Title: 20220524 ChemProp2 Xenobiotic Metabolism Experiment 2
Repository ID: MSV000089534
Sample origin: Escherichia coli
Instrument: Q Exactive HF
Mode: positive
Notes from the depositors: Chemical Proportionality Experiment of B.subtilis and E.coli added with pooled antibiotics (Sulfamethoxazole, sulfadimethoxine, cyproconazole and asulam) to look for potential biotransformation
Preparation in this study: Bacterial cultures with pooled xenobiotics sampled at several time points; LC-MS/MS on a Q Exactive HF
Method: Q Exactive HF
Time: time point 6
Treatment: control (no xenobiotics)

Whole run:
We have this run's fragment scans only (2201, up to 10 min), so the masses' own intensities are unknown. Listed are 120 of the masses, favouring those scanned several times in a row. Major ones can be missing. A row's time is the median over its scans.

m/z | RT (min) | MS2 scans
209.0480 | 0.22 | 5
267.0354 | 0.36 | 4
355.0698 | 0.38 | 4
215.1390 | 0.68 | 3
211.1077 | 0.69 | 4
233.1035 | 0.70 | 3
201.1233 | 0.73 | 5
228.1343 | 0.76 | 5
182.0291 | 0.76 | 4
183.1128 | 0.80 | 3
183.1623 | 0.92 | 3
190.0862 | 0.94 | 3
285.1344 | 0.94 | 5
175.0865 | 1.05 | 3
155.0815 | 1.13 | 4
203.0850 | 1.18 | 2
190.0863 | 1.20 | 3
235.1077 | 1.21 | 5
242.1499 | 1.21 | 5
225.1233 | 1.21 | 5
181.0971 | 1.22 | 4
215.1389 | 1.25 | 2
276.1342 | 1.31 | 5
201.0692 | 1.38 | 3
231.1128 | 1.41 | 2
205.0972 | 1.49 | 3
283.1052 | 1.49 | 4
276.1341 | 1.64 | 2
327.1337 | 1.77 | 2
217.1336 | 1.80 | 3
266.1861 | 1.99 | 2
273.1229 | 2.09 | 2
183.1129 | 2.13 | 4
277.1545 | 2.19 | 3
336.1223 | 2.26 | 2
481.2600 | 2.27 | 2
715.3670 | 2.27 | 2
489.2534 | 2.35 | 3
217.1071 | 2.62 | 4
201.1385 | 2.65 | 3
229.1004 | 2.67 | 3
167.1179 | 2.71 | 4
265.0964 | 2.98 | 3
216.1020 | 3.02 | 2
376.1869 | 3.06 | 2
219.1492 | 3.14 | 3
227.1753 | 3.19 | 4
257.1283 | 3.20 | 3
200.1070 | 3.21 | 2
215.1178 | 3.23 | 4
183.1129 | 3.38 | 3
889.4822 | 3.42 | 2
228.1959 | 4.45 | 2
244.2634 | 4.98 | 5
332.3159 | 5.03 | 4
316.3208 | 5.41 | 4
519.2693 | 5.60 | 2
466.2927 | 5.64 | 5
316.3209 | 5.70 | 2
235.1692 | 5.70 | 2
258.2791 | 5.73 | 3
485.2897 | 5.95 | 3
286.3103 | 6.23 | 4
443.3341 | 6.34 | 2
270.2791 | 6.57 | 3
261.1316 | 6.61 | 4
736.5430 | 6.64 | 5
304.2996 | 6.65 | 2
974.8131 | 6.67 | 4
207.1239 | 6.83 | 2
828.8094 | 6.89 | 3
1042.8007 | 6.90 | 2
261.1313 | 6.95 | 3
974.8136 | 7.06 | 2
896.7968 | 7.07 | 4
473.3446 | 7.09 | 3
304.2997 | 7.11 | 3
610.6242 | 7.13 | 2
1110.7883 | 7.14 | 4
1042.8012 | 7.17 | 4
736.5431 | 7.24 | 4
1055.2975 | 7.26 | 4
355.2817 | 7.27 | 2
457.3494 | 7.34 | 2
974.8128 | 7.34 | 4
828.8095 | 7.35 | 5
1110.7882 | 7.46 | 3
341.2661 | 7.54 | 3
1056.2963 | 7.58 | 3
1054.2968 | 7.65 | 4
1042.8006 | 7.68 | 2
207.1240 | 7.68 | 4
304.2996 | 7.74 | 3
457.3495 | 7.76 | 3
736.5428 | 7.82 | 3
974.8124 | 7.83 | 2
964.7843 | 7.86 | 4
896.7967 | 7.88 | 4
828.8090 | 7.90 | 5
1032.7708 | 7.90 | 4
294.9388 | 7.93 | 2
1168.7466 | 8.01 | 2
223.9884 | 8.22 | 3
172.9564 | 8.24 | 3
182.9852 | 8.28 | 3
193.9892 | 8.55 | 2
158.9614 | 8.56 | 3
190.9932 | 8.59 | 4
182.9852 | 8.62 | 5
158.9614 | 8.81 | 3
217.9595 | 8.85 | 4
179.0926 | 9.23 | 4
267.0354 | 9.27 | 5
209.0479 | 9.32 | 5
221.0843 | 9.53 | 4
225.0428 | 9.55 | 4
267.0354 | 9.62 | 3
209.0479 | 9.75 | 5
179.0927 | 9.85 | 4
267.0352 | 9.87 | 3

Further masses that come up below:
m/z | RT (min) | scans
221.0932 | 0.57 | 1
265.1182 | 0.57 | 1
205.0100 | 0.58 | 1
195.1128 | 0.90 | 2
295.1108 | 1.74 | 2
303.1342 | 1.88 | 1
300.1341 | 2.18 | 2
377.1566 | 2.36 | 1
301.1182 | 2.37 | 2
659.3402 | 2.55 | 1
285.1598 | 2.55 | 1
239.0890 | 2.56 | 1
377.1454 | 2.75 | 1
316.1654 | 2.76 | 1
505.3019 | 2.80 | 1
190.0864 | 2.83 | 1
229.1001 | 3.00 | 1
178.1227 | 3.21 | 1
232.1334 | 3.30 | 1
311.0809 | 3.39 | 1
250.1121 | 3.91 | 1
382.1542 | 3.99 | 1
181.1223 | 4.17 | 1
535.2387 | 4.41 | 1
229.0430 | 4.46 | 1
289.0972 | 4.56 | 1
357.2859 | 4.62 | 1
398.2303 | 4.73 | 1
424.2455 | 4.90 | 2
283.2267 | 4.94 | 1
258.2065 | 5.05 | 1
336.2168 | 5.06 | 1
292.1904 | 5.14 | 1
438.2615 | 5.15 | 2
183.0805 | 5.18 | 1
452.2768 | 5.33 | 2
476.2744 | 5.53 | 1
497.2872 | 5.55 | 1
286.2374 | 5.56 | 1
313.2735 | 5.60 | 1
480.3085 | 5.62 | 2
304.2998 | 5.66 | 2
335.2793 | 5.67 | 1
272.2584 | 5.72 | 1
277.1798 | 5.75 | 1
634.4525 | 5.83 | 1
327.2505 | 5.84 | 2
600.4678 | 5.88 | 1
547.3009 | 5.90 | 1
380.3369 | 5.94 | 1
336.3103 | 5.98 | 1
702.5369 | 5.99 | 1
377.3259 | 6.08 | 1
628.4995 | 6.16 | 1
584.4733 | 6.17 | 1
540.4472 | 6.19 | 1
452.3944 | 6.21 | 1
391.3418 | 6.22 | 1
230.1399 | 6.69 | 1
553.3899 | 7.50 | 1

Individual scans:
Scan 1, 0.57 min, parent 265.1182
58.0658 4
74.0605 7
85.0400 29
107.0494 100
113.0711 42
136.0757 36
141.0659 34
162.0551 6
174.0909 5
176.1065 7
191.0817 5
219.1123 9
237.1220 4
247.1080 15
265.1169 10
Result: Tentatively CC(O)C1NC(=O)C(Cc2ccc(O)cc2)NC1=O or a related isomer (C13H16N2O4, [M+H]+). Likely class: Carboxylic acids and derivatives.
Assigned peaks: m/z 265.1169 C13H17N2O4+ precursor; m/z 247.1080 C13H15N2O3+ (H2O lost); m/z 219.1123 C12H15N2O2+ (CH2O2 lost); m/z 191.0817 C10H11N2O2+ (C3H6O2 lost); m/z 176.1065 C11H14NO+ (C2H3NO3 lost); m/z 174.0909 C11H12NO+ (C2H5NO3 lost); m/z 162.0551 C9H8NO2+ (C4H9NO2 lost); m/z 141.0659 C6H9N2O2+ (C7H8O2 lost); m/z 136.0757 C8H10NO+ (C5H7NO3 lost); m/z 113.0711 C5H9N2O+ (C8H8O3 lost); m/z 107.0494 C7H7O+ (C6H10N2O3 lost); m/z 85.0400 C3H5N2O+ (C10H12O3 lost); m/z 74.0605 C3H8NO+ (C10H9NO3 lost)

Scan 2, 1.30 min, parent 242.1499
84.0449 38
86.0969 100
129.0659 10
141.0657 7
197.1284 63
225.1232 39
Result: Tentatively CC(C)CC1NC(=O)C(CCC(N)=O)NC1=O or a related isomer (C11H19N3O3, [M+H]+). Likely class: Carboxylic acids and derivatives.
Assigned peaks: m/z 225.1232 C11H17N2O3+ (NH3 lost); m/z 197.1284 C10H17N2O2+ (CH3NO lost); m/z 141.0657 C6H9N2O2+ (C5H11NO lost); m/z 129.0659 C5H9N2O2+ (C6H11NO lost); m/z 86.0969 C5H12N+ (C6H8N2O3 lost); m/z 84.0449 C4H6NO+ (C7H14N2O2 lost)

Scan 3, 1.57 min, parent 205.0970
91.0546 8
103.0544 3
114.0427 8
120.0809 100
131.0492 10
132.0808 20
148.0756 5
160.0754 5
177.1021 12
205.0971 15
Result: Tentatively O=C1CNC(=O)C(Cc2ccccc2)N1 or a related isomer (C11H12N2O2, [M+H]+). Likely class: Carboxylic acids and derivatives.
Assigned peaks: m/z 205.0971 C11H13N2O2+ precursor; m/z 177.1021 C10H13N2O+ (CO lost); m/z 160.0754 C10H10NO+ (CH3NO lost); m/z 148.0756 C9H10NO+ (C2H3NO lost); m/z 132.0808 C9H10N+ (C2H3NO2 lost); m/z 131.0492 C9H7O+ (C2H6N2O lost); m/z 120.0809 C8H10N+ (C3H3NO2 lost); m/z 91.0546 C7H7+ (C4H6N2O2 lost)

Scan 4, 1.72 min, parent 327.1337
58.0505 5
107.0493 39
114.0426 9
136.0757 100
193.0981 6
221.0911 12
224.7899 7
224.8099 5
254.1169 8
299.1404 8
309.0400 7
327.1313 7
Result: Likely O=C1NC(Cc2ccc(O)cc2)C(=O)NC1Cc1ccc(O)cc1 or a close isomer (C18H18N2O4, [M+H]+). Likely class: Carboxylic acids and derivatives.
Assigned peaks: m/z 327.1313 C18H19N2O4+ precursor; m/z 299.1404 C17H19N2O3+ (CO lost); m/z 254.1169 C16H16NO2+ (C2H3NO2 lost); m/z 193.0981 C10H13N2O2+ (C8H6O2 lost); m/z 136.0757 C8H10NO+ (C10H9NO3 lost); m/z 107.0493 C7H7O+

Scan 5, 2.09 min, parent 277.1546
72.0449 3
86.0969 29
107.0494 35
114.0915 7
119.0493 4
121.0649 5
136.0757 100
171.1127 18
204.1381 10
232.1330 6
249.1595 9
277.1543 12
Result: [M+H]+, C15H20N2O3, CC(C)CC1NC(=O)C(Cc2ccc(O)cc2)NC1=O, Cyclo(Tyr-Leu) [level 2] Isomers are not excluded. Belongs to Carboxylic acids and derivatives.
Assigned peaks: m/z 277.1543 C15H21N2O3+ precursor; m/z 249.1595 C14H21N2O2+ (CO lost); m/z 232.1330 C14H18NO2+ (CH3NO lost); m/z 204.1381 C13H18NO+ (C2H3NO2 lost); m/z 171.1127 C8H15N2O2+ (C7H6O lost); m/z 136.0757 C8H10NO+ (C7H11NO2 lost); m/z 121.0649 C8H9O+ (C7H12N2O2 lost); m/z 119.0493 C8H7O+ (C7H14N2O2 lost); m/z 114.0915 C6H12NO+ (C9H9NO2 lost); m/z 107.0494 C7H7O+ (C8H14N2O2 lost); m/z 86.0969 C5H12N+ (C10H9NO3 lost); m/z 72.0449 C3H6NO+

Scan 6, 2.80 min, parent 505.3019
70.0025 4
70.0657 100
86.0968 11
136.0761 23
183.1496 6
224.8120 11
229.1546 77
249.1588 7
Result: Tentatively CCC(C)C(NC(=O)C1CCCN1C(=O)C(NC(=O)C(N)Cc1ccc(O)cc1)C(C)CC)C(=O)O or a related isomer (C26H40N4O6, [M+H]+).
Assigned peaks: m/z 229.1546 C11H21N2O3+; m/z 183.1496 C10H19N2O+; m/z 136.0761 C8H10NO+; m/z 86.0968 C5H12N+; m/z 70.0657 C4H8N+

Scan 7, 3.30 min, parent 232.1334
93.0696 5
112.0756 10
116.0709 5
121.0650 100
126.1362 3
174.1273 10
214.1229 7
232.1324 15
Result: [M+H]+ of C14H17NO2; best candidate, uncertain: N-[2-(4-hydroxyphenyl)ethyl]hex-5-ynamide, C#CCCCC(=O)NCCc1ccc(O)cc1. Likely class: Phenols.
Chance of each structure for C14H17NO2 [M+H]+: N-[2-(4-hydroxyphenyl)ethyl]hex-5-ynamide, C#CCCCC(=O)NCCc1ccc(O)cc1 (0.57); not listed (0.43)
Assigned peaks: m/z 232.1324 C14H18NO2+ precursor; m/z 214.1229 C14H16NO+ (H2O lost); m/z 174.1273 C12H16N+ (C2H2O2 lost); m/z 121.0650 C8H9O+ (C6H9NO lost); m/z 116.0709 C5H10NO2+ (C9H8 lost); m/z 112.0756 C6H10NO+ (C8H8O lost); m/z 93.0696 C7H9+ (C7H9NO2 lost)

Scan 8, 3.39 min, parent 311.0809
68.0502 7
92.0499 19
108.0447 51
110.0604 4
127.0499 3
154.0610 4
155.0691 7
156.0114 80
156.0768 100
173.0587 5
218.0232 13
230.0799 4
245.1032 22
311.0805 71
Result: [M+H]+ of Sulfadimethoxine (C12H14N4O4S); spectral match. COc1cc(NS(=O)(=O)c2ccc(N)cc2)nc(OC)n1 Alternative with the same formula: Sulfadoxine (COc1ncnc(NS(=O)(=O)c2ccc(N)cc2)c1OC). Class: Benzenoids / Benzene and substituted derivatives.
Assigned peaks: m/z 311.0805 C12H15N4O4S+ precursor; m/z 245.1032 C12H13N4O2+ (H2O2S lost); m/z 218.0232 C6H8N3O4S+ (C6H7N lost); m/z 156.0768 C6H10N3O2+ (C6H5NO2S lost); m/z 156.0114 C6H6NO2S+ (C6H9N3O2 lost); m/z 154.0610 C6H8N3O2+ (C6H7NO2S lost); m/z 127.0499 C5H7N2O2+ (C7H8N2O2S lost); m/z 110.0604 C6H8NO+; m/z 108.0447 C6H6NO+; m/z 92.0499 C6H6N+; m/z 68.0502 C4H6N+

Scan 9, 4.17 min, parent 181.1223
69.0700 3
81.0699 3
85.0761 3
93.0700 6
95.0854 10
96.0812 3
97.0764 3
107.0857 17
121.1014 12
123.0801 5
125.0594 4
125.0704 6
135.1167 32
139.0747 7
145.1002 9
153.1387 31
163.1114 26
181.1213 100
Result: [M+H]+ of C11H16O2; best candidate, uncertain: Dihydroactinidiolide, CC1(C)CCCC2(C)OC(=O)C=C12. Likely class: Benzofurans.
Chance of each structure for C11H16O2 [M+H]+: Dihydroactinidiolide, CC1(C)CCCC2(C)OC(=O)C=C12 (0.58); 2-(3,3-dimethyl-2-bicyclo[2.2.1]heptanylidene)acetic acid, CC1(C)C(=CC(=O)O)C2CCC1C2 (0.03); not listed (0.39)
Assigned peaks: m/z 181.1213 C11H17O2+ precursor; m/z 163.1114 C11H15O+ (H2O lost); m/z 139.0747 C8H11O2+ (C3H6 lost); m/z 135.1167 C10H15+ (CH2O2 lost); m/z 125.0594 C7H9O2+ (C4H8 lost); m/z 123.0801 C8H11O+ (C3H6O lost); m/z 121.1014 C9H13+ (C2H4O2 lost); m/z 107.0857 C8H11+ (C3H6O2 lost); m/z 95.0854 C7H11+ (C4H6O2 lost); m/z 93.0700 C7H9+ (C4H8O2 lost); m/z 81.0699 C6H9+ (C5H8O2 lost); m/z 69.0700 C5H9+ (C6H8O2 lost)

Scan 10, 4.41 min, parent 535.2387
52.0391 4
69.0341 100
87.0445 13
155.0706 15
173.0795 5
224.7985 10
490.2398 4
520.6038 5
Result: Likely CC(O)CC(=O)OC(C)CC(=O)OC(C)CC(=O)OC(C)CC(=O)OC(C)CC(=O)OC(C)CC(=O)O (C24H38O13, [M+H]+).
Chance of each structure for C24H38O13 [M+H]+: CC(O)CC(=O)OC(C)CC(=O)OC(C)CC(=O)OC(C)CC(=O)OC(C)CC(=O)OC(C)CC(=O)O (0.73); not listed (0.27)
Assigned peaks: m/z 155.0706 C8H11O3+; m/z 87.0445 C4H7O2+; m/z 69.0341 C4H5O+

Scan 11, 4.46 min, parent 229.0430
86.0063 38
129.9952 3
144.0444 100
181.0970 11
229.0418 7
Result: Likely Indothiazinone, O=C(c1nccs1)c1c[nH]c2ccccc12 (C12H8N2OS, [M+H]+). Likely class: Indoles and derivatives.
Chance of each structure for C12H8N2OS [M+H]+: Indothiazinone, O=C(c1nccs1)c1c[nH]c2ccccc12 (0.80); not listed (0.20)
Assigned peaks: m/z 229.0418 C12H9N2OS+ precursor; m/z 144.0444 C9H6NO+ (*C(=O)c1c[nH]c2ccccc12); m/z 86.0063 C3H4NS+ (C9H5NO lost)

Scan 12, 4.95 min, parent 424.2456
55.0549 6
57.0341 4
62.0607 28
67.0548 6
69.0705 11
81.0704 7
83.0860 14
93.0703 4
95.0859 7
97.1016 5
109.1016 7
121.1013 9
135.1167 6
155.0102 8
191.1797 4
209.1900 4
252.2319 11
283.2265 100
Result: Level 3: LPE 14:1 | C19H38NO7P | [M+H]+.
Assigned peaks: m/z 283.2265 C17H31O3+ (C2H8NO4P lost); m/z 252.2319 C16H30NO+ (C3H9O6P lost); m/z 209.1900 C14H25O+; m/z 155.0102 C3H8O5P+; m/z 135.1167 C10H15+; m/z 121.1013 C9H13+; m/z 109.1016 C8H13+; m/z 97.1016 C7H13+; m/z 95.0859 C7H11+; m/z 83.0860 C6H11+; m/z 81.0704 C6H9+; m/z 69.0705 C5H9+; m/z 67.0548 C5H7+; m/z 62.0607 C2H8NO+; m/z 57.0341 C3H5O+; m/z 55.0549 C4H7+

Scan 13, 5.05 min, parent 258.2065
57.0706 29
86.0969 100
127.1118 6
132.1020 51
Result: Putatively Leu-C8:0 (C14H27NO3, [M+H]+): CCCCCCCC(=O)NC(CC(C)C)C(=O)O Regioisomers cannot be ruled out by MS2.
Assigned peaks: m/z 132.1020 C6H14NO2+ (C8H14O lost); m/z 127.1118 C8H15O+ (C6H13NO2 lost); m/z 86.0969 C5H12N+ (C9H16O3 lost); m/z 57.0706 C4H9+

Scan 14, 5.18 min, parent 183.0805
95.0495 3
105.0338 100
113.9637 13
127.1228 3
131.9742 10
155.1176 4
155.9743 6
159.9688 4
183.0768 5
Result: Best structure, with high confidence: Benzophenone, O=C(c1ccccc1)c1ccccc1 (C13H10O, [M+H]+). Likely class: Benzene and substituted derivatives.
Chance of each structure for C13H10O [M+H]+: Benzophenone, O=C(c1ccccc1)c1ccccc1 (0.93); not listed (0.07)
Assigned peaks: m/z 105.0338 C7H5O+ benzoyl

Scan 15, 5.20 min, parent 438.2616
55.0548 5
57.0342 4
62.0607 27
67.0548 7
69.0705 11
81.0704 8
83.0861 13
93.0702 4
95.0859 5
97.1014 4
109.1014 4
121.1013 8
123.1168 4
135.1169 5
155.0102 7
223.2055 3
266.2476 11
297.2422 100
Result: Level 3: LPE 15:1 | C20H40NO7P | [M+H]+. Double-bond position and branching are not determined.
Assigned peaks: m/z 297.2422 C18H33O3+ (C2H8NO4P lost); m/z 266.2476 C17H32NO+ (C3H9O6P lost); m/z 155.0102 C3H8O5P+; m/z 135.1169 C10H15+; m/z 121.1013 C9H13+; m/z 97.1014 C7H13+; m/z 95.0859 C7H11+; m/z 83.0861 C6H11+; m/z 81.0704 C6H9+; m/z 69.0705 C5H9+; m/z 67.0548 C5H7+; m/z 62.0607 C2H8NO+; m/z 57.0342 C3H5O+; m/z 55.0548 C4H7+

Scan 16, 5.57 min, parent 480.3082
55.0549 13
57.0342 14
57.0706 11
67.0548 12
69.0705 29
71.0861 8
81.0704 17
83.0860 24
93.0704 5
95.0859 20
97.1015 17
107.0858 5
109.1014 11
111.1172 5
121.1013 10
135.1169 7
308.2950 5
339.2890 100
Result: Fragments are those of a lysophosphatidylethanolamine. Mass fits LPE 18:1, C23H46NO7P, as [M+H]+.
Assigned peaks: m/z 339.2890 C21H39O3+ (C2H8NO4P lost); m/z 308.2950 C20H38NO+ (C3H9O6P lost); m/z 135.1169 C10H15+; m/z 121.1013 C9H13+; m/z 111.1172 C8H15+; m/z 109.1014 C8H13+; m/z 107.0858 C8H11+; m/z 97.1015 C7H13+; m/z 95.0859 C7H11+; m/z 93.0704 C7H9+; m/z 83.0860 C6H11+; m/z 81.0704 C6H9+; m/z 71.0861 C5H11+; m/z 69.0705 C5H9+; m/z 67.0548 C5H7+; m/z 57.0706 C4H9+; m/z 57.0342 C3H5O+; m/z 55.0549 C4H7+

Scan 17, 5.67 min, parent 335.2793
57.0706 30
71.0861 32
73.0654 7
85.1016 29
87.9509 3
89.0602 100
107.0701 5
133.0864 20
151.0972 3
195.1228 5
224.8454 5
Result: Tentatively 2-[2-[2-(2-decoxyethoxy)ethoxy]ethoxy]ethanol, CCCCCCCCCCOCCOCCOCCOCCO or a related isomer (C18H38O5, [M+H]+). Likely class: Organooxygen compounds.
Assigned peaks: m/z 195.1228 C8H19O5+ (C10H20 lost); m/z 107.0701 C4H11O3+; m/z 85.1016 C6H13+; m/z 73.0654 C4H9O+; m/z 71.0861 C5H11+; m/z 57.0706 C4H9+

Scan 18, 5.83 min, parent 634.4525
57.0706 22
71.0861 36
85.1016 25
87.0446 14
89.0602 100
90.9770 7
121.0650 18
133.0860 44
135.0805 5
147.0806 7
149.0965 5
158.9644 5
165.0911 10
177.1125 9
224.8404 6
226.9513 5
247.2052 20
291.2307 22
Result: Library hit: Nonoxynol-9; C33H60O10; [M+NH4]+; CCCCCCCCCc1ccc(OCCOCCOCCOCCOCCOCCOCCOCCOCCO)cc1. Belongs to Benzenoids / Phenol ethers.
Assigned peaks: m/z 247.2052 C17H27O+ (*CCOc1ccc(CCCCCCCCC)cc1); m/z 177.1125 C8H17O4+ (*CCOCCOCCOCCO); m/z 165.0911 C10H13O2+; m/z 149.0965 C10H13O+; m/z 147.0806 C10H11O+; m/z 135.0805 C9H11O+; m/z 133.0860 C6H13O3+ (*CCOCCOCCO); m/z 121.0650 C8H9O+; m/z 89.0602 C4H9O2+ (*CCOCCO); m/z 87.0446 C4H7O2+; m/z 85.1016 C6H13+ (*CCCCCC); m/z 71.0861 C5H11+ (*CCCCC); m/z 57.0706 C4H9+ (*CCCC)

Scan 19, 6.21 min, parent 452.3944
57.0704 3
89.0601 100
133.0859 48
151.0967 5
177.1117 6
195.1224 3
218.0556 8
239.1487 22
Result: Likely CCCCCCCCCCCCCCOCCOCCOCCOCCOCCO or a close isomer (C24H50O6, [M+NH4]+). Likely class: Organooxygen compounds.
Assigned peaks: m/z 239.1487 C10H23O6+; m/z 151.0967 C6H15O4+

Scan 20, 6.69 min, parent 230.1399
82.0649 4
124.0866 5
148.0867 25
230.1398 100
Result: [M+H]+ of C12H15N5; best candidate, uncertain: Cc1cc(C)nc(Nc2nc(C)cc(C)n2)n1.
Chance of each structure for C12H15N5 [M+H]+: Cc1cc(C)nc(Nc2nc(C)cc(C)n2)n1 (0.61); not listed (0.39)
Assigned peaks: m/z 230.1398 C12H16N5+ precursor; m/z 148.0867 C8H10N3+ (C4H6N2 lost); m/z 124.0866 C6H10N3+ (C6H6N2 lost); m/z 82.0649 C5H8N+ (C7H8N4 lost)

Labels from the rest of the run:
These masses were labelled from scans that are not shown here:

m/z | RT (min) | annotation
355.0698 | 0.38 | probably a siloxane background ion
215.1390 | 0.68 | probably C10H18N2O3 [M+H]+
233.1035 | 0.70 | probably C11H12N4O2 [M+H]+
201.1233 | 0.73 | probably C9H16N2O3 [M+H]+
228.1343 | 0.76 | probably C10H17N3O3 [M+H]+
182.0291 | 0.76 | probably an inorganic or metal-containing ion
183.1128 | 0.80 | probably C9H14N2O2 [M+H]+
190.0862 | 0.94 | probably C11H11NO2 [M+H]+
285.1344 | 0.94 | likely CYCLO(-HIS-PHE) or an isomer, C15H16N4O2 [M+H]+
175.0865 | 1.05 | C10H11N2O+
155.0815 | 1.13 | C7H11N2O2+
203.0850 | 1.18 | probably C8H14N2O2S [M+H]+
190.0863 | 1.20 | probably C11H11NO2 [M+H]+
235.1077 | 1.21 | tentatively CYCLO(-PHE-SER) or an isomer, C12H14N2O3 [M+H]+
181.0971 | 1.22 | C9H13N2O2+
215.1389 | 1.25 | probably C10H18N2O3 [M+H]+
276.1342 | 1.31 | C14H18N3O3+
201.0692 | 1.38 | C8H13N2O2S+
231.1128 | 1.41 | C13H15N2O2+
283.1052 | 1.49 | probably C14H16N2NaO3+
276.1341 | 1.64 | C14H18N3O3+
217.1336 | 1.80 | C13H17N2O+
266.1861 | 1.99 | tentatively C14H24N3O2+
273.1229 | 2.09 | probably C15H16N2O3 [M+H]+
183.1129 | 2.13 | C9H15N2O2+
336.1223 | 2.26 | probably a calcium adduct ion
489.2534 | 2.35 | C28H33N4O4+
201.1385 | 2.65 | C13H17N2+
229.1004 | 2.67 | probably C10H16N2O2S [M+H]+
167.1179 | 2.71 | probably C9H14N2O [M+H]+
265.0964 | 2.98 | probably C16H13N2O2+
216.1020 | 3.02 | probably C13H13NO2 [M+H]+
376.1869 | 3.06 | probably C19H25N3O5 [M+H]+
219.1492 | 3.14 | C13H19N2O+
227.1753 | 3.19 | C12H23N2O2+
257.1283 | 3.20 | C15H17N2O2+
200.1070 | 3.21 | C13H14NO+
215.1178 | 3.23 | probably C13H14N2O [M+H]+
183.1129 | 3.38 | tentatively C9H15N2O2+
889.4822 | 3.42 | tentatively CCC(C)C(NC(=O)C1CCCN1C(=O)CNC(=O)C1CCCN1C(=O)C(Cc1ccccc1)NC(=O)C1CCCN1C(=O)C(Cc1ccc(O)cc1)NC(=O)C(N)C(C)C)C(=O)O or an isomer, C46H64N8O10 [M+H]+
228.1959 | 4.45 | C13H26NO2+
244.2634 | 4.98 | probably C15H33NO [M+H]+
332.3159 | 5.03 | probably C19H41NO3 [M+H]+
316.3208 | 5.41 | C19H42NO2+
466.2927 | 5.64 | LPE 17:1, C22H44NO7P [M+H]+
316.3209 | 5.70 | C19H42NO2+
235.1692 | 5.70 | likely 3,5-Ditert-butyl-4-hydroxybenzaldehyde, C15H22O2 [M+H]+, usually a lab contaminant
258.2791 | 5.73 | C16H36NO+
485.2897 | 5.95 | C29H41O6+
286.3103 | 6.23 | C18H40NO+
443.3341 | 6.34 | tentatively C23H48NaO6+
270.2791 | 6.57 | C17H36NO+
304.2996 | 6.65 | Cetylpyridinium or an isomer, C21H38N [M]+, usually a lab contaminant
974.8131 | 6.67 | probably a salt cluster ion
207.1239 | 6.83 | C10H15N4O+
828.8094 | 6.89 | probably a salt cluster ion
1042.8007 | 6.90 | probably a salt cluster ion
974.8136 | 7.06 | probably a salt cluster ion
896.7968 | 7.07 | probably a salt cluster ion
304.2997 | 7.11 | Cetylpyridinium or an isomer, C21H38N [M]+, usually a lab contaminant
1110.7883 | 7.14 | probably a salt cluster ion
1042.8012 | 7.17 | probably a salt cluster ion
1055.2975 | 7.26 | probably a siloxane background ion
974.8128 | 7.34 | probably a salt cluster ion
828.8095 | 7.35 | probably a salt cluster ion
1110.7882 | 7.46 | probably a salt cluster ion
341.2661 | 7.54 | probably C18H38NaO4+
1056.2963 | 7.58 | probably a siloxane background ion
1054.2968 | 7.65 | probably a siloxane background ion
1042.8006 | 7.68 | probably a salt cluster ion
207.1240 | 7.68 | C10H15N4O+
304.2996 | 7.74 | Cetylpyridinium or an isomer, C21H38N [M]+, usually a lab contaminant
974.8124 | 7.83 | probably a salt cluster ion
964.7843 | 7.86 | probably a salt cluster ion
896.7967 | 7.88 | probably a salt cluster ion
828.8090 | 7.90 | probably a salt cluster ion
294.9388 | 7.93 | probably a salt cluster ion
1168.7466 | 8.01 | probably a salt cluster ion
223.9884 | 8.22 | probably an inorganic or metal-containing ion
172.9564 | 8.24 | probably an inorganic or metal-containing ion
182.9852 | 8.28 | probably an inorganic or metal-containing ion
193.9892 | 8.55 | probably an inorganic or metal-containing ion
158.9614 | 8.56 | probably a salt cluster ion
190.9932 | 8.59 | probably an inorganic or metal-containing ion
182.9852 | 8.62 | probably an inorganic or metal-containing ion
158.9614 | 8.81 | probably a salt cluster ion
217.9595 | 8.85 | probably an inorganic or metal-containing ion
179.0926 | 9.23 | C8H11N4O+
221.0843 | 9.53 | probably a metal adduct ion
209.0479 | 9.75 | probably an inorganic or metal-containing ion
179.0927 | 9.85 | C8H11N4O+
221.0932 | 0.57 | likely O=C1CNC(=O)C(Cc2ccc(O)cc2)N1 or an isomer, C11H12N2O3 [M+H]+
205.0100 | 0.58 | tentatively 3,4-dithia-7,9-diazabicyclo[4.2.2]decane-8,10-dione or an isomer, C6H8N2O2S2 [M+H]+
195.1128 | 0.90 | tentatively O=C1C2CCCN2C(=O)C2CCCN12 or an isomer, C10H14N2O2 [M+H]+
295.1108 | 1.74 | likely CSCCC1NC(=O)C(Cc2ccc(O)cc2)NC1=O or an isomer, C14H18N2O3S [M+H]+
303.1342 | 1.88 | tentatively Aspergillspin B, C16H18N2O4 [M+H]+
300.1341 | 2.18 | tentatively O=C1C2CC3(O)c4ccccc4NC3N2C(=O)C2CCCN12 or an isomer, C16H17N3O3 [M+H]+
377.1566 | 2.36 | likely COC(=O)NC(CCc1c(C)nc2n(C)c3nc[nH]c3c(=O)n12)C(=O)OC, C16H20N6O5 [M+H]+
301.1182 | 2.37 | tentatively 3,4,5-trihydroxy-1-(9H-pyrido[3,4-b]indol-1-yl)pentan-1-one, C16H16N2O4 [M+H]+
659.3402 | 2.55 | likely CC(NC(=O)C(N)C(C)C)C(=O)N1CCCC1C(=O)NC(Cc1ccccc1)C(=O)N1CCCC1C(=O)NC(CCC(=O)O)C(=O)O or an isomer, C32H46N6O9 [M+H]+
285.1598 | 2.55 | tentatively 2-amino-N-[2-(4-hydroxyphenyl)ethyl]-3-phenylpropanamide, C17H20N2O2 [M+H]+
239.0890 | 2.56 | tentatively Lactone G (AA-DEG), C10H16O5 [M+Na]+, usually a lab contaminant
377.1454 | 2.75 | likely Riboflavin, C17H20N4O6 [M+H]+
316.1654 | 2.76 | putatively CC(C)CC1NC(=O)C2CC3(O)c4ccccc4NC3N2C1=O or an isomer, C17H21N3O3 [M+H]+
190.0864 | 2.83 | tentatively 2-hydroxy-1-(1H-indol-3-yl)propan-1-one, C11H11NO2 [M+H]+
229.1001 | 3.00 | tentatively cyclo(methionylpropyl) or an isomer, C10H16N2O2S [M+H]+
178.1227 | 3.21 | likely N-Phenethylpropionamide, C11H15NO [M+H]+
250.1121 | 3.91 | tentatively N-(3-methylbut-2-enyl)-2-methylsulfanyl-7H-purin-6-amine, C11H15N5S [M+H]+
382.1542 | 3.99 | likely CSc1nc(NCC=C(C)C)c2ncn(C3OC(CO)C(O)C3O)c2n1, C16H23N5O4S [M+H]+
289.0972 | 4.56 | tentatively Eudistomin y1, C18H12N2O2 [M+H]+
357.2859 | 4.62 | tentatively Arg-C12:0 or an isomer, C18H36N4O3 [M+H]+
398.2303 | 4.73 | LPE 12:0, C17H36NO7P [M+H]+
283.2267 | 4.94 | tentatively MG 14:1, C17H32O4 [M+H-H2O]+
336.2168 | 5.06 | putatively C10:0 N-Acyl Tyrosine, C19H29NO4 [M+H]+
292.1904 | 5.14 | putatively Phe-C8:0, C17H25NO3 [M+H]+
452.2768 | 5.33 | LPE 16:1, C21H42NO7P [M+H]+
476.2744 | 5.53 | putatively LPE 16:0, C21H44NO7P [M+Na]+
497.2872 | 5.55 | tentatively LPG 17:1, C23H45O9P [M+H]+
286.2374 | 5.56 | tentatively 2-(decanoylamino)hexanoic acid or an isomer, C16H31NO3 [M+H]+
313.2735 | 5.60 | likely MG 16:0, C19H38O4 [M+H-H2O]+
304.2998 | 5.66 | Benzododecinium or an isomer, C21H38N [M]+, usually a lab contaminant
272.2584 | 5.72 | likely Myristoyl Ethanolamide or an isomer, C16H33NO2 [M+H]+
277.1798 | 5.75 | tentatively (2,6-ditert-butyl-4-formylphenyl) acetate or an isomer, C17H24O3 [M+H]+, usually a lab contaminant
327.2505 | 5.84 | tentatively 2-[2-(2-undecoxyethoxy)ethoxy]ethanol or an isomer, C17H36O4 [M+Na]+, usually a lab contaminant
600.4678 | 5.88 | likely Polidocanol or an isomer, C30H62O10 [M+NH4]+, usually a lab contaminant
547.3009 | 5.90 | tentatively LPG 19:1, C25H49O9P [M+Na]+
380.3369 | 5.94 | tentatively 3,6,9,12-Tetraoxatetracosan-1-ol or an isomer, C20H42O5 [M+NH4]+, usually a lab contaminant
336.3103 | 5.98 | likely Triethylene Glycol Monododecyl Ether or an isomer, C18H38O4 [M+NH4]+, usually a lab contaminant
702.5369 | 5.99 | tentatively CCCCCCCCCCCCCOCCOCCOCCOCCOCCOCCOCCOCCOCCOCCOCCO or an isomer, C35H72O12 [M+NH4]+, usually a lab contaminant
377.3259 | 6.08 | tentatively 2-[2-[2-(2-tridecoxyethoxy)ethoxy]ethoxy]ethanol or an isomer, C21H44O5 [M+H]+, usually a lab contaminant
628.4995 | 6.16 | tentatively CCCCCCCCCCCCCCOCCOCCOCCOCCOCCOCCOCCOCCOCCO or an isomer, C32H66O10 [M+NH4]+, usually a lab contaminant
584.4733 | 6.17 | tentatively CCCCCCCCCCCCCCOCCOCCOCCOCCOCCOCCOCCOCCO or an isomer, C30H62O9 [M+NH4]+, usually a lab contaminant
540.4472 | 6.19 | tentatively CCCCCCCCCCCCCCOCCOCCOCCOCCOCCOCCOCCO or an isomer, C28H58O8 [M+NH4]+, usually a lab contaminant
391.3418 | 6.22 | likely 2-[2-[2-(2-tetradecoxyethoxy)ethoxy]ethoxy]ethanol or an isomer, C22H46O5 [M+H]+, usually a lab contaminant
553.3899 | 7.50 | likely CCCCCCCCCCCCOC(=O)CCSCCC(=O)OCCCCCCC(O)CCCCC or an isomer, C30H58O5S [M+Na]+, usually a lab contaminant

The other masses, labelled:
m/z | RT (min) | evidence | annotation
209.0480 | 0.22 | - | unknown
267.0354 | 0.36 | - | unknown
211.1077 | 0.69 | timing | probably [M+H-NH3]+ of the molecule that gives 228.1343 (C10H17N3O3)
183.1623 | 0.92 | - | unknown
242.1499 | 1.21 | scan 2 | tentatively CC(C)CC1NC(=O)C(CCC(N)=O)NC1=O or an isomer, C11H19N3O3 [M+H]+
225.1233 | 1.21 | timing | probably [M+H-NH3]+ of the molecule that gives 242.1499 (tentatively CC(C)CC1NC(=O)C(CCC(N)=O)NC1=O or an isomer)
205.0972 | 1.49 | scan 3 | tentatively O=C1CNC(=O)C(Cc2ccccc2)N1 or an isomer, C11H12N2O2 [M+H]+
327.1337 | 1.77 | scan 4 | likely O=C1NC(Cc2ccc(O)cc2)C(=O)NC1Cc1ccc(O)cc1 or an isomer, C18H18N2O4 [M+H]+
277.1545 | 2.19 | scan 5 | putatively Cyclo(Tyr-Leu) or an isomer, C15H20N2O3 [M+H]+
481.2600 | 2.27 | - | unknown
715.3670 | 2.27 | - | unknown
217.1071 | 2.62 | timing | probably [M+H]+ of the molecule that gives 239.0890 (tentatively Lactone G (AA-DEG)), usually a lab contaminant
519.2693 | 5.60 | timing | probably [M+Na]+ of the molecule that gives 497.2872 (tentatively LPG 17:1)
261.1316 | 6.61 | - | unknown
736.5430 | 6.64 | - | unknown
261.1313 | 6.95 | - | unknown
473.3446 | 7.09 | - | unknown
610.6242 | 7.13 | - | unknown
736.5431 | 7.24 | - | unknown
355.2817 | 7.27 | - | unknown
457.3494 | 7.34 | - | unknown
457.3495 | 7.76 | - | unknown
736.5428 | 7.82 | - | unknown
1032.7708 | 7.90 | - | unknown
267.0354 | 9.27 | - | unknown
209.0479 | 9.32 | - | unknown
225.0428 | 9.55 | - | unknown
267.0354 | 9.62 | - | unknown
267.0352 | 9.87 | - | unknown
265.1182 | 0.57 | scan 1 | tentatively CC(O)C1NC(=O)C(Cc2ccc(O)cc2)NC1=O or an isomer, C13H16N2O4 [M+H]+
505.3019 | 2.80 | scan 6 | tentatively CCC(C)C(NC(=O)C1CCCN1C(=O)C(NC(=O)C(N)Cc1ccc(O)cc1)C(C)CC)C(=O)O or an isomer, C26H40N4O6 [M+H]+
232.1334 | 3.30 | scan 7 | tentatively N-[2-(4-hydroxyphenyl)ethyl]hex-5-ynamide, C14H17NO2 [M+H]+
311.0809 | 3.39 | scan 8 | putatively Sulfadimethoxine or an isomer, C12H14N4O4S [M+H]+, often an added standard
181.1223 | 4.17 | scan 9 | tentatively Dihydroactinidiolide, C11H16O2 [M+H]+
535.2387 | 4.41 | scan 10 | likely CC(O)CC(=O)OC(C)CC(=O)OC(C)CC(=O)OC(C)CC(=O)OC(C)CC(=O)OC(C)CC(=O)O, C24H38O13 [M+H]+, usually a lab contaminant
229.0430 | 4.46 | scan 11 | likely Indothiazinone, C12H8N2OS [M+H]+
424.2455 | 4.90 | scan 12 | LPE 14:1, C19H38NO7P [M+H]+
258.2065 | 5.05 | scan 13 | putatively Leu-C8:0 or an isomer, C14H27NO3 [M+H]+
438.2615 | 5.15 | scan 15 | LPE 15:1, C20H40NO7P [M+H]+
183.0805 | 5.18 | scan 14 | Benzophenone, C13H10O [M+H]+, usually a lab contaminant
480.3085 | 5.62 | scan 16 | LPE 18:1, C23H46NO7P [M+H]+
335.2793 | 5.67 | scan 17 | tentatively 2-[2-[2-(2-decoxyethoxy)ethoxy]ethoxy]ethanol or an isomer, C18H38O5 [M+H]+, usually a lab contaminant
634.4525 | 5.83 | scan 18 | putatively Nonoxynol-9, C33H60O10 [M+NH4]+, usually a lab contaminant
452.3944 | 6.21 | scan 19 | likely CCCCCCCCCCCCCCOCCOCCOCCOCCOCCO or an isomer, C24H50O6 [M+NH4]+, usually a lab contaminant
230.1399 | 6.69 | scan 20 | tentatively Cc1cc(C)nc(Nc2nc(C)cc(C)n2)n1, C12H15N5 [M+H]+

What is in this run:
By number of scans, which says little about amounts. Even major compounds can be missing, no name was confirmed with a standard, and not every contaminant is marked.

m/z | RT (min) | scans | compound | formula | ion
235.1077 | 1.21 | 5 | tentatively CYCLO(-PHE-SER) or an isomer | C12H14N2O3 | [M+H]+
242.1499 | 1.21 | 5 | tentatively CC(C)CC1NC(=O)C(CCC(N)=O)NC1=O or an isomer | C11H19N3O3 | [M+H]+
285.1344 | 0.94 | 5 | likely CYCLO(-HIS-PHE) or an isomer | C15H16N4O2 | [M+H]+
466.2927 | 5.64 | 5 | LPE 17:1 | C22H44NO7P | [M+H]+
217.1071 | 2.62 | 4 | tentatively Lactone G (AA-DEG), usually a lab contaminant | C10H16O5 | probably [M+H]+
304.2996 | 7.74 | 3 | Cetylpyridinium or an isomer, usually a lab contaminant | C21H38N | [M]+
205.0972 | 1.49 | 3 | tentatively O=C1CNC(=O)C(Cc2ccccc2)N1 or an isomer | C11H12N2O2 | [M+H]+
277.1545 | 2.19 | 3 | putatively Cyclo(Tyr-Leu) or an isomer | C15H20N2O3 | [M+H]+
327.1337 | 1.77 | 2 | likely O=C1NC(Cc2ccc(O)cc2)C(=O)NC1Cc1ccc(O)cc1 or an isomer | C18H18N2O4 | [M+H]+
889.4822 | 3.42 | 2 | tentatively CCC(C)C(NC(=O)C1CCCN1C(=O)CNC(=O)C1CCCN1C(=O)C(Cc1ccccc1)NC(=O)C1CCCN1C(=O)C(Cc1ccc(O)cc1)NC(=O)C(N)C(C)C)C(=O)O or an isomer | C46H64N8O10 | [M+H]+
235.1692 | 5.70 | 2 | likely 3,5-Ditert-butyl-4-hydroxybenzaldehyde, usually a lab contaminant | C15H22O2 | [M+H]+
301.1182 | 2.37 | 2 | tentatively 3,4,5-trihydroxy-1-(9H-pyrido[3,4-b]indol-1-yl)pentan-1-one | C16H16N2O4 | [M+H]+
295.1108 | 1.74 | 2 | likely CSCCC1NC(=O)C(Cc2ccc(O)cc2)NC1=O or an isomer | C14H18N2O3S | [M+H]+
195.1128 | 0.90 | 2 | tentatively O=C1C2CCCN2C(=O)C2CCCN12 or an isomer | C10H14N2O2 | [M+H]+
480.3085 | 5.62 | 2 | LPE 18:1 | C23H46NO7P | [M+H]+
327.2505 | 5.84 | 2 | tentatively 2-[2-(2-undecoxyethoxy)ethoxy]ethanol or an isomer, usually a lab contaminant | C17H36O4 | [M+Na]+
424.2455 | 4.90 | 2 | LPE 14:1 | C19H38NO7P | [M+H]+
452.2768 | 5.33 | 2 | LPE 16:1 | C21H42NO7P | [M+H]+
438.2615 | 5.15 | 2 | LPE 15:1 | C20H40NO7P | [M+H]+
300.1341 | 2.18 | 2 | tentatively O=C1C2CC3(O)c4ccccc4NC3N2C(=O)C2CCCN12 or an isomer | C16H17N3O3 | [M+H]+
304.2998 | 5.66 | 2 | Benzododecinium or an isomer, usually a lab contaminant | C21H38N | [M]+
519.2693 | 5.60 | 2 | tentatively LPG 17:1 | C23H45O9P | probably [M+Na]+
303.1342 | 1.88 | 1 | tentatively Aspergillspin B | C16H18N2O4 | [M+H]+
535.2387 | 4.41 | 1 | likely CC(O)CC(=O)OC(C)CC(=O)OC(C)CC(=O)OC(C)CC(=O)OC(C)CC(=O)OC(C)CC(=O)O, usually a lab contaminant | C24H38O13 | [M+H]+
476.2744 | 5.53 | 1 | putatively LPE 16:0 | C21H44NO7P | [M+Na]+
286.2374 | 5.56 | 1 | tentatively 2-(decanoylamino)hexanoic acid or an isomer | C16H31NO3 | [M+H]+
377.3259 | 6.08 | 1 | tentatively 2-[2-[2-(2-tridecoxyethoxy)ethoxy]ethoxy]ethanol or an isomer, usually a lab contaminant | C21H44O5 | [M+H]+
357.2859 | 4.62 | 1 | tentatively Arg-C12:0 or an isomer | C18H36N4O3 | [M+H]+
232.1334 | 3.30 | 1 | tentatively N-[2-(4-hydroxyphenyl)ethyl]hex-5-ynamide | C14H17NO2 | [M+H]+
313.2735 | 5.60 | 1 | likely MG 16:0 | C19H38O4 | [M+H-H2O]+
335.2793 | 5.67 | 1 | tentatively 2-[2-[2-(2-decoxyethoxy)ethoxy]ethoxy]ethanol or an isomer, usually a lab contaminant | C18H38O5 | [M+H]+
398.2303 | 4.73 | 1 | LPE 12:0 | C17H36NO7P | [M+H]+
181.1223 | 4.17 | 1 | tentatively Dihydroactinidiolide | C11H16O2 | [M+H]+
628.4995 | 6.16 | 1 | tentatively CCCCCCCCCCCCCCOCCOCCOCCOCCOCCOCCOCCOCCOCCO or an isomer, usually a lab contaminant | C32H66O10 | [M+NH4]+
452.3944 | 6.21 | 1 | likely CCCCCCCCCCCCCCOCCOCCOCCOCCOCCO or an isomer, usually a lab contaminant | C24H50O6 | [M+NH4]+
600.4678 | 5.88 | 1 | likely Polidocanol or an isomer, usually a lab contaminant | C30H62O10 | [M+NH4]+
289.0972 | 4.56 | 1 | tentatively Eudistomin y1 | C18H12N2O2 | [M+H]+
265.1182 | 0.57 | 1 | tentatively CC(O)C1NC(=O)C(Cc2ccc(O)cc2)NC1=O or an isomer | C13H16N2O4 | [M+H]+
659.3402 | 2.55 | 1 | likely CC(NC(=O)C(N)C(C)C)C(=O)N1CCCC1C(=O)NC(Cc1ccccc1)C(=O)N1CCCC1C(=O)NC(CCC(=O)O)C(=O)O or an isomer | C32H46N6O9 | [M+H]+
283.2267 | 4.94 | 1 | tentatively MG 14:1 | C17H32O4 | [M+H-H2O]+
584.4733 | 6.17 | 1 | tentatively CCCCCCCCCCCCCCOCCOCCOCCOCCOCCOCCOCCOCCO or an isomer, usually a lab contaminant | C30H62O9 | [M+NH4]+
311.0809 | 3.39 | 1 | putatively Sulfadimethoxine or an isomer, often an added standard | C12H14N4O4S | [M+H]+
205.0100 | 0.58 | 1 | tentatively 3,4-dithia-7,9-diazabicyclo[4.2.2]decane-8,10-dione or an isomer | C6H8N2O2S2 | [M+H]+
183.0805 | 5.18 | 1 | Benzophenone, usually a lab contaminant | C13H10O | [M+H]+
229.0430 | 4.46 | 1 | likely Indothiazinone | C12H8N2OS | [M+H]+
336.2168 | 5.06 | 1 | putatively C10:0 N-Acyl Tyrosine | C19H29NO4 | [M+H]+
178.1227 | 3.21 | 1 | likely N-Phenethylpropionamide | C11H15NO | [M+H]+
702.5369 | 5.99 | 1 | tentatively CCCCCCCCCCCCCOCCOCCOCCOCCOCCOCCOCCOCCOCCOCCOCCO or an isomer, usually a lab contaminant | C35H72O12 | [M+NH4]+
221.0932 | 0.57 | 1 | likely O=C1CNC(=O)C(Cc2ccc(O)cc2)N1 or an isomer | C11H12N2O3 | [M+H]+
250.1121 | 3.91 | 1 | tentatively N-(3-methylbut-2-enyl)-2-methylsulfanyl-7H-purin-6-amine | C11H15N5S | [M+H]+
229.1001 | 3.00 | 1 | tentatively cyclo(methionylpropyl) or an isomer | C10H16N2O2S | [M+H]+
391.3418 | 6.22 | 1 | likely 2-[2-[2-(2-tetradecoxyethoxy)ethoxy]ethoxy]ethanol or an isomer, usually a lab contaminant | C22H46O5 | [M+H]+
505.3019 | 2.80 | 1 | tentatively CCC(C)C(NC(=O)C1CCCN1C(=O)C(NC(=O)C(N)Cc1ccc(O)cc1)C(C)CC)C(=O)O or an isomer | C26H40N4O6 | [M+H]+
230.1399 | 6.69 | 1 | tentatively Cc1cc(C)nc(Nc2nc(C)cc(C)n2)n1 | C12H15N5 | [M+H]+
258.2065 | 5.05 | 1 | putatively Leu-C8:0 or an isomer | C14H27NO3 | [M+H]+
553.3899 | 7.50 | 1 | likely CCCCCCCCCCCCOC(=O)CCSCCC(=O)OCCCCCCC(O)CCCCC or an isomer, usually a lab contaminant | C30H58O5S | [M+Na]+
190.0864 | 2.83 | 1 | tentatively 2-hydroxy-1-(1H-indol-3-yl)propan-1-one | C11H11NO2 | [M+H]+
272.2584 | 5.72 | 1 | likely Myristoyl Ethanolamide or an isomer | C16H33NO2 | [M+H]+
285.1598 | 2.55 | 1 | tentatively 2-amino-N-[2-(4-hydroxyphenyl)ethyl]-3-phenylpropanamide | C17H20N2O2 | [M+H]+
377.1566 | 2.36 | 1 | likely COC(=O)NC(CCc1c(C)nc2n(C)c3nc[nH]c3c(=O)n12)C(=O)OC | C16H20N6O5 | [M+H]+
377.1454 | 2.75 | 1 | likely Riboflavin | C17H20N4O6 | [M+H]+
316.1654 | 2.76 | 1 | putatively CC(C)CC1NC(=O)C2CC3(O)c4ccccc4NC3N2C1=O or an isomer | C17H21N3O3 | [M+H]+
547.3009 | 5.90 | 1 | tentatively LPG 19:1 | C25H49O9P | [M+Na]+
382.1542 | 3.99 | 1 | likely CSc1nc(NCC=C(C)C)c2ncn(C3OC(CO)C(O)C3O)c2n1 | C16H23N5O4S | [M+H]+
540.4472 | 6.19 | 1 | tentatively CCCCCCCCCCCCCCOCCOCCOCCOCCOCCOCCOCCO or an isomer, usually a lab contaminant | C28H58O8 | [M+NH4]+
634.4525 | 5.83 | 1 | putatively Nonoxynol-9, usually a lab contaminant | C33H60O10 | [M+NH4]+
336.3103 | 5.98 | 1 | likely Triethylene Glycol Monododecyl Ether or an isomer, usually a lab contaminant | C18H38O4 | [M+NH4]+
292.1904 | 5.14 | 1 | putatively Phe-C8:0 | C17H25NO3 | [M+H]+
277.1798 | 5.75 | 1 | tentatively (2,6-ditert-butyl-4-formylphenyl) acetate or an isomer, usually a lab contaminant | C17H24O3 | [M+H]+
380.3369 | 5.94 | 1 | tentatively 3,6,9,12-Tetraoxatetracosan-1-ol or an isomer, usually a lab contaminant | C20H42O5 | [M+NH4]+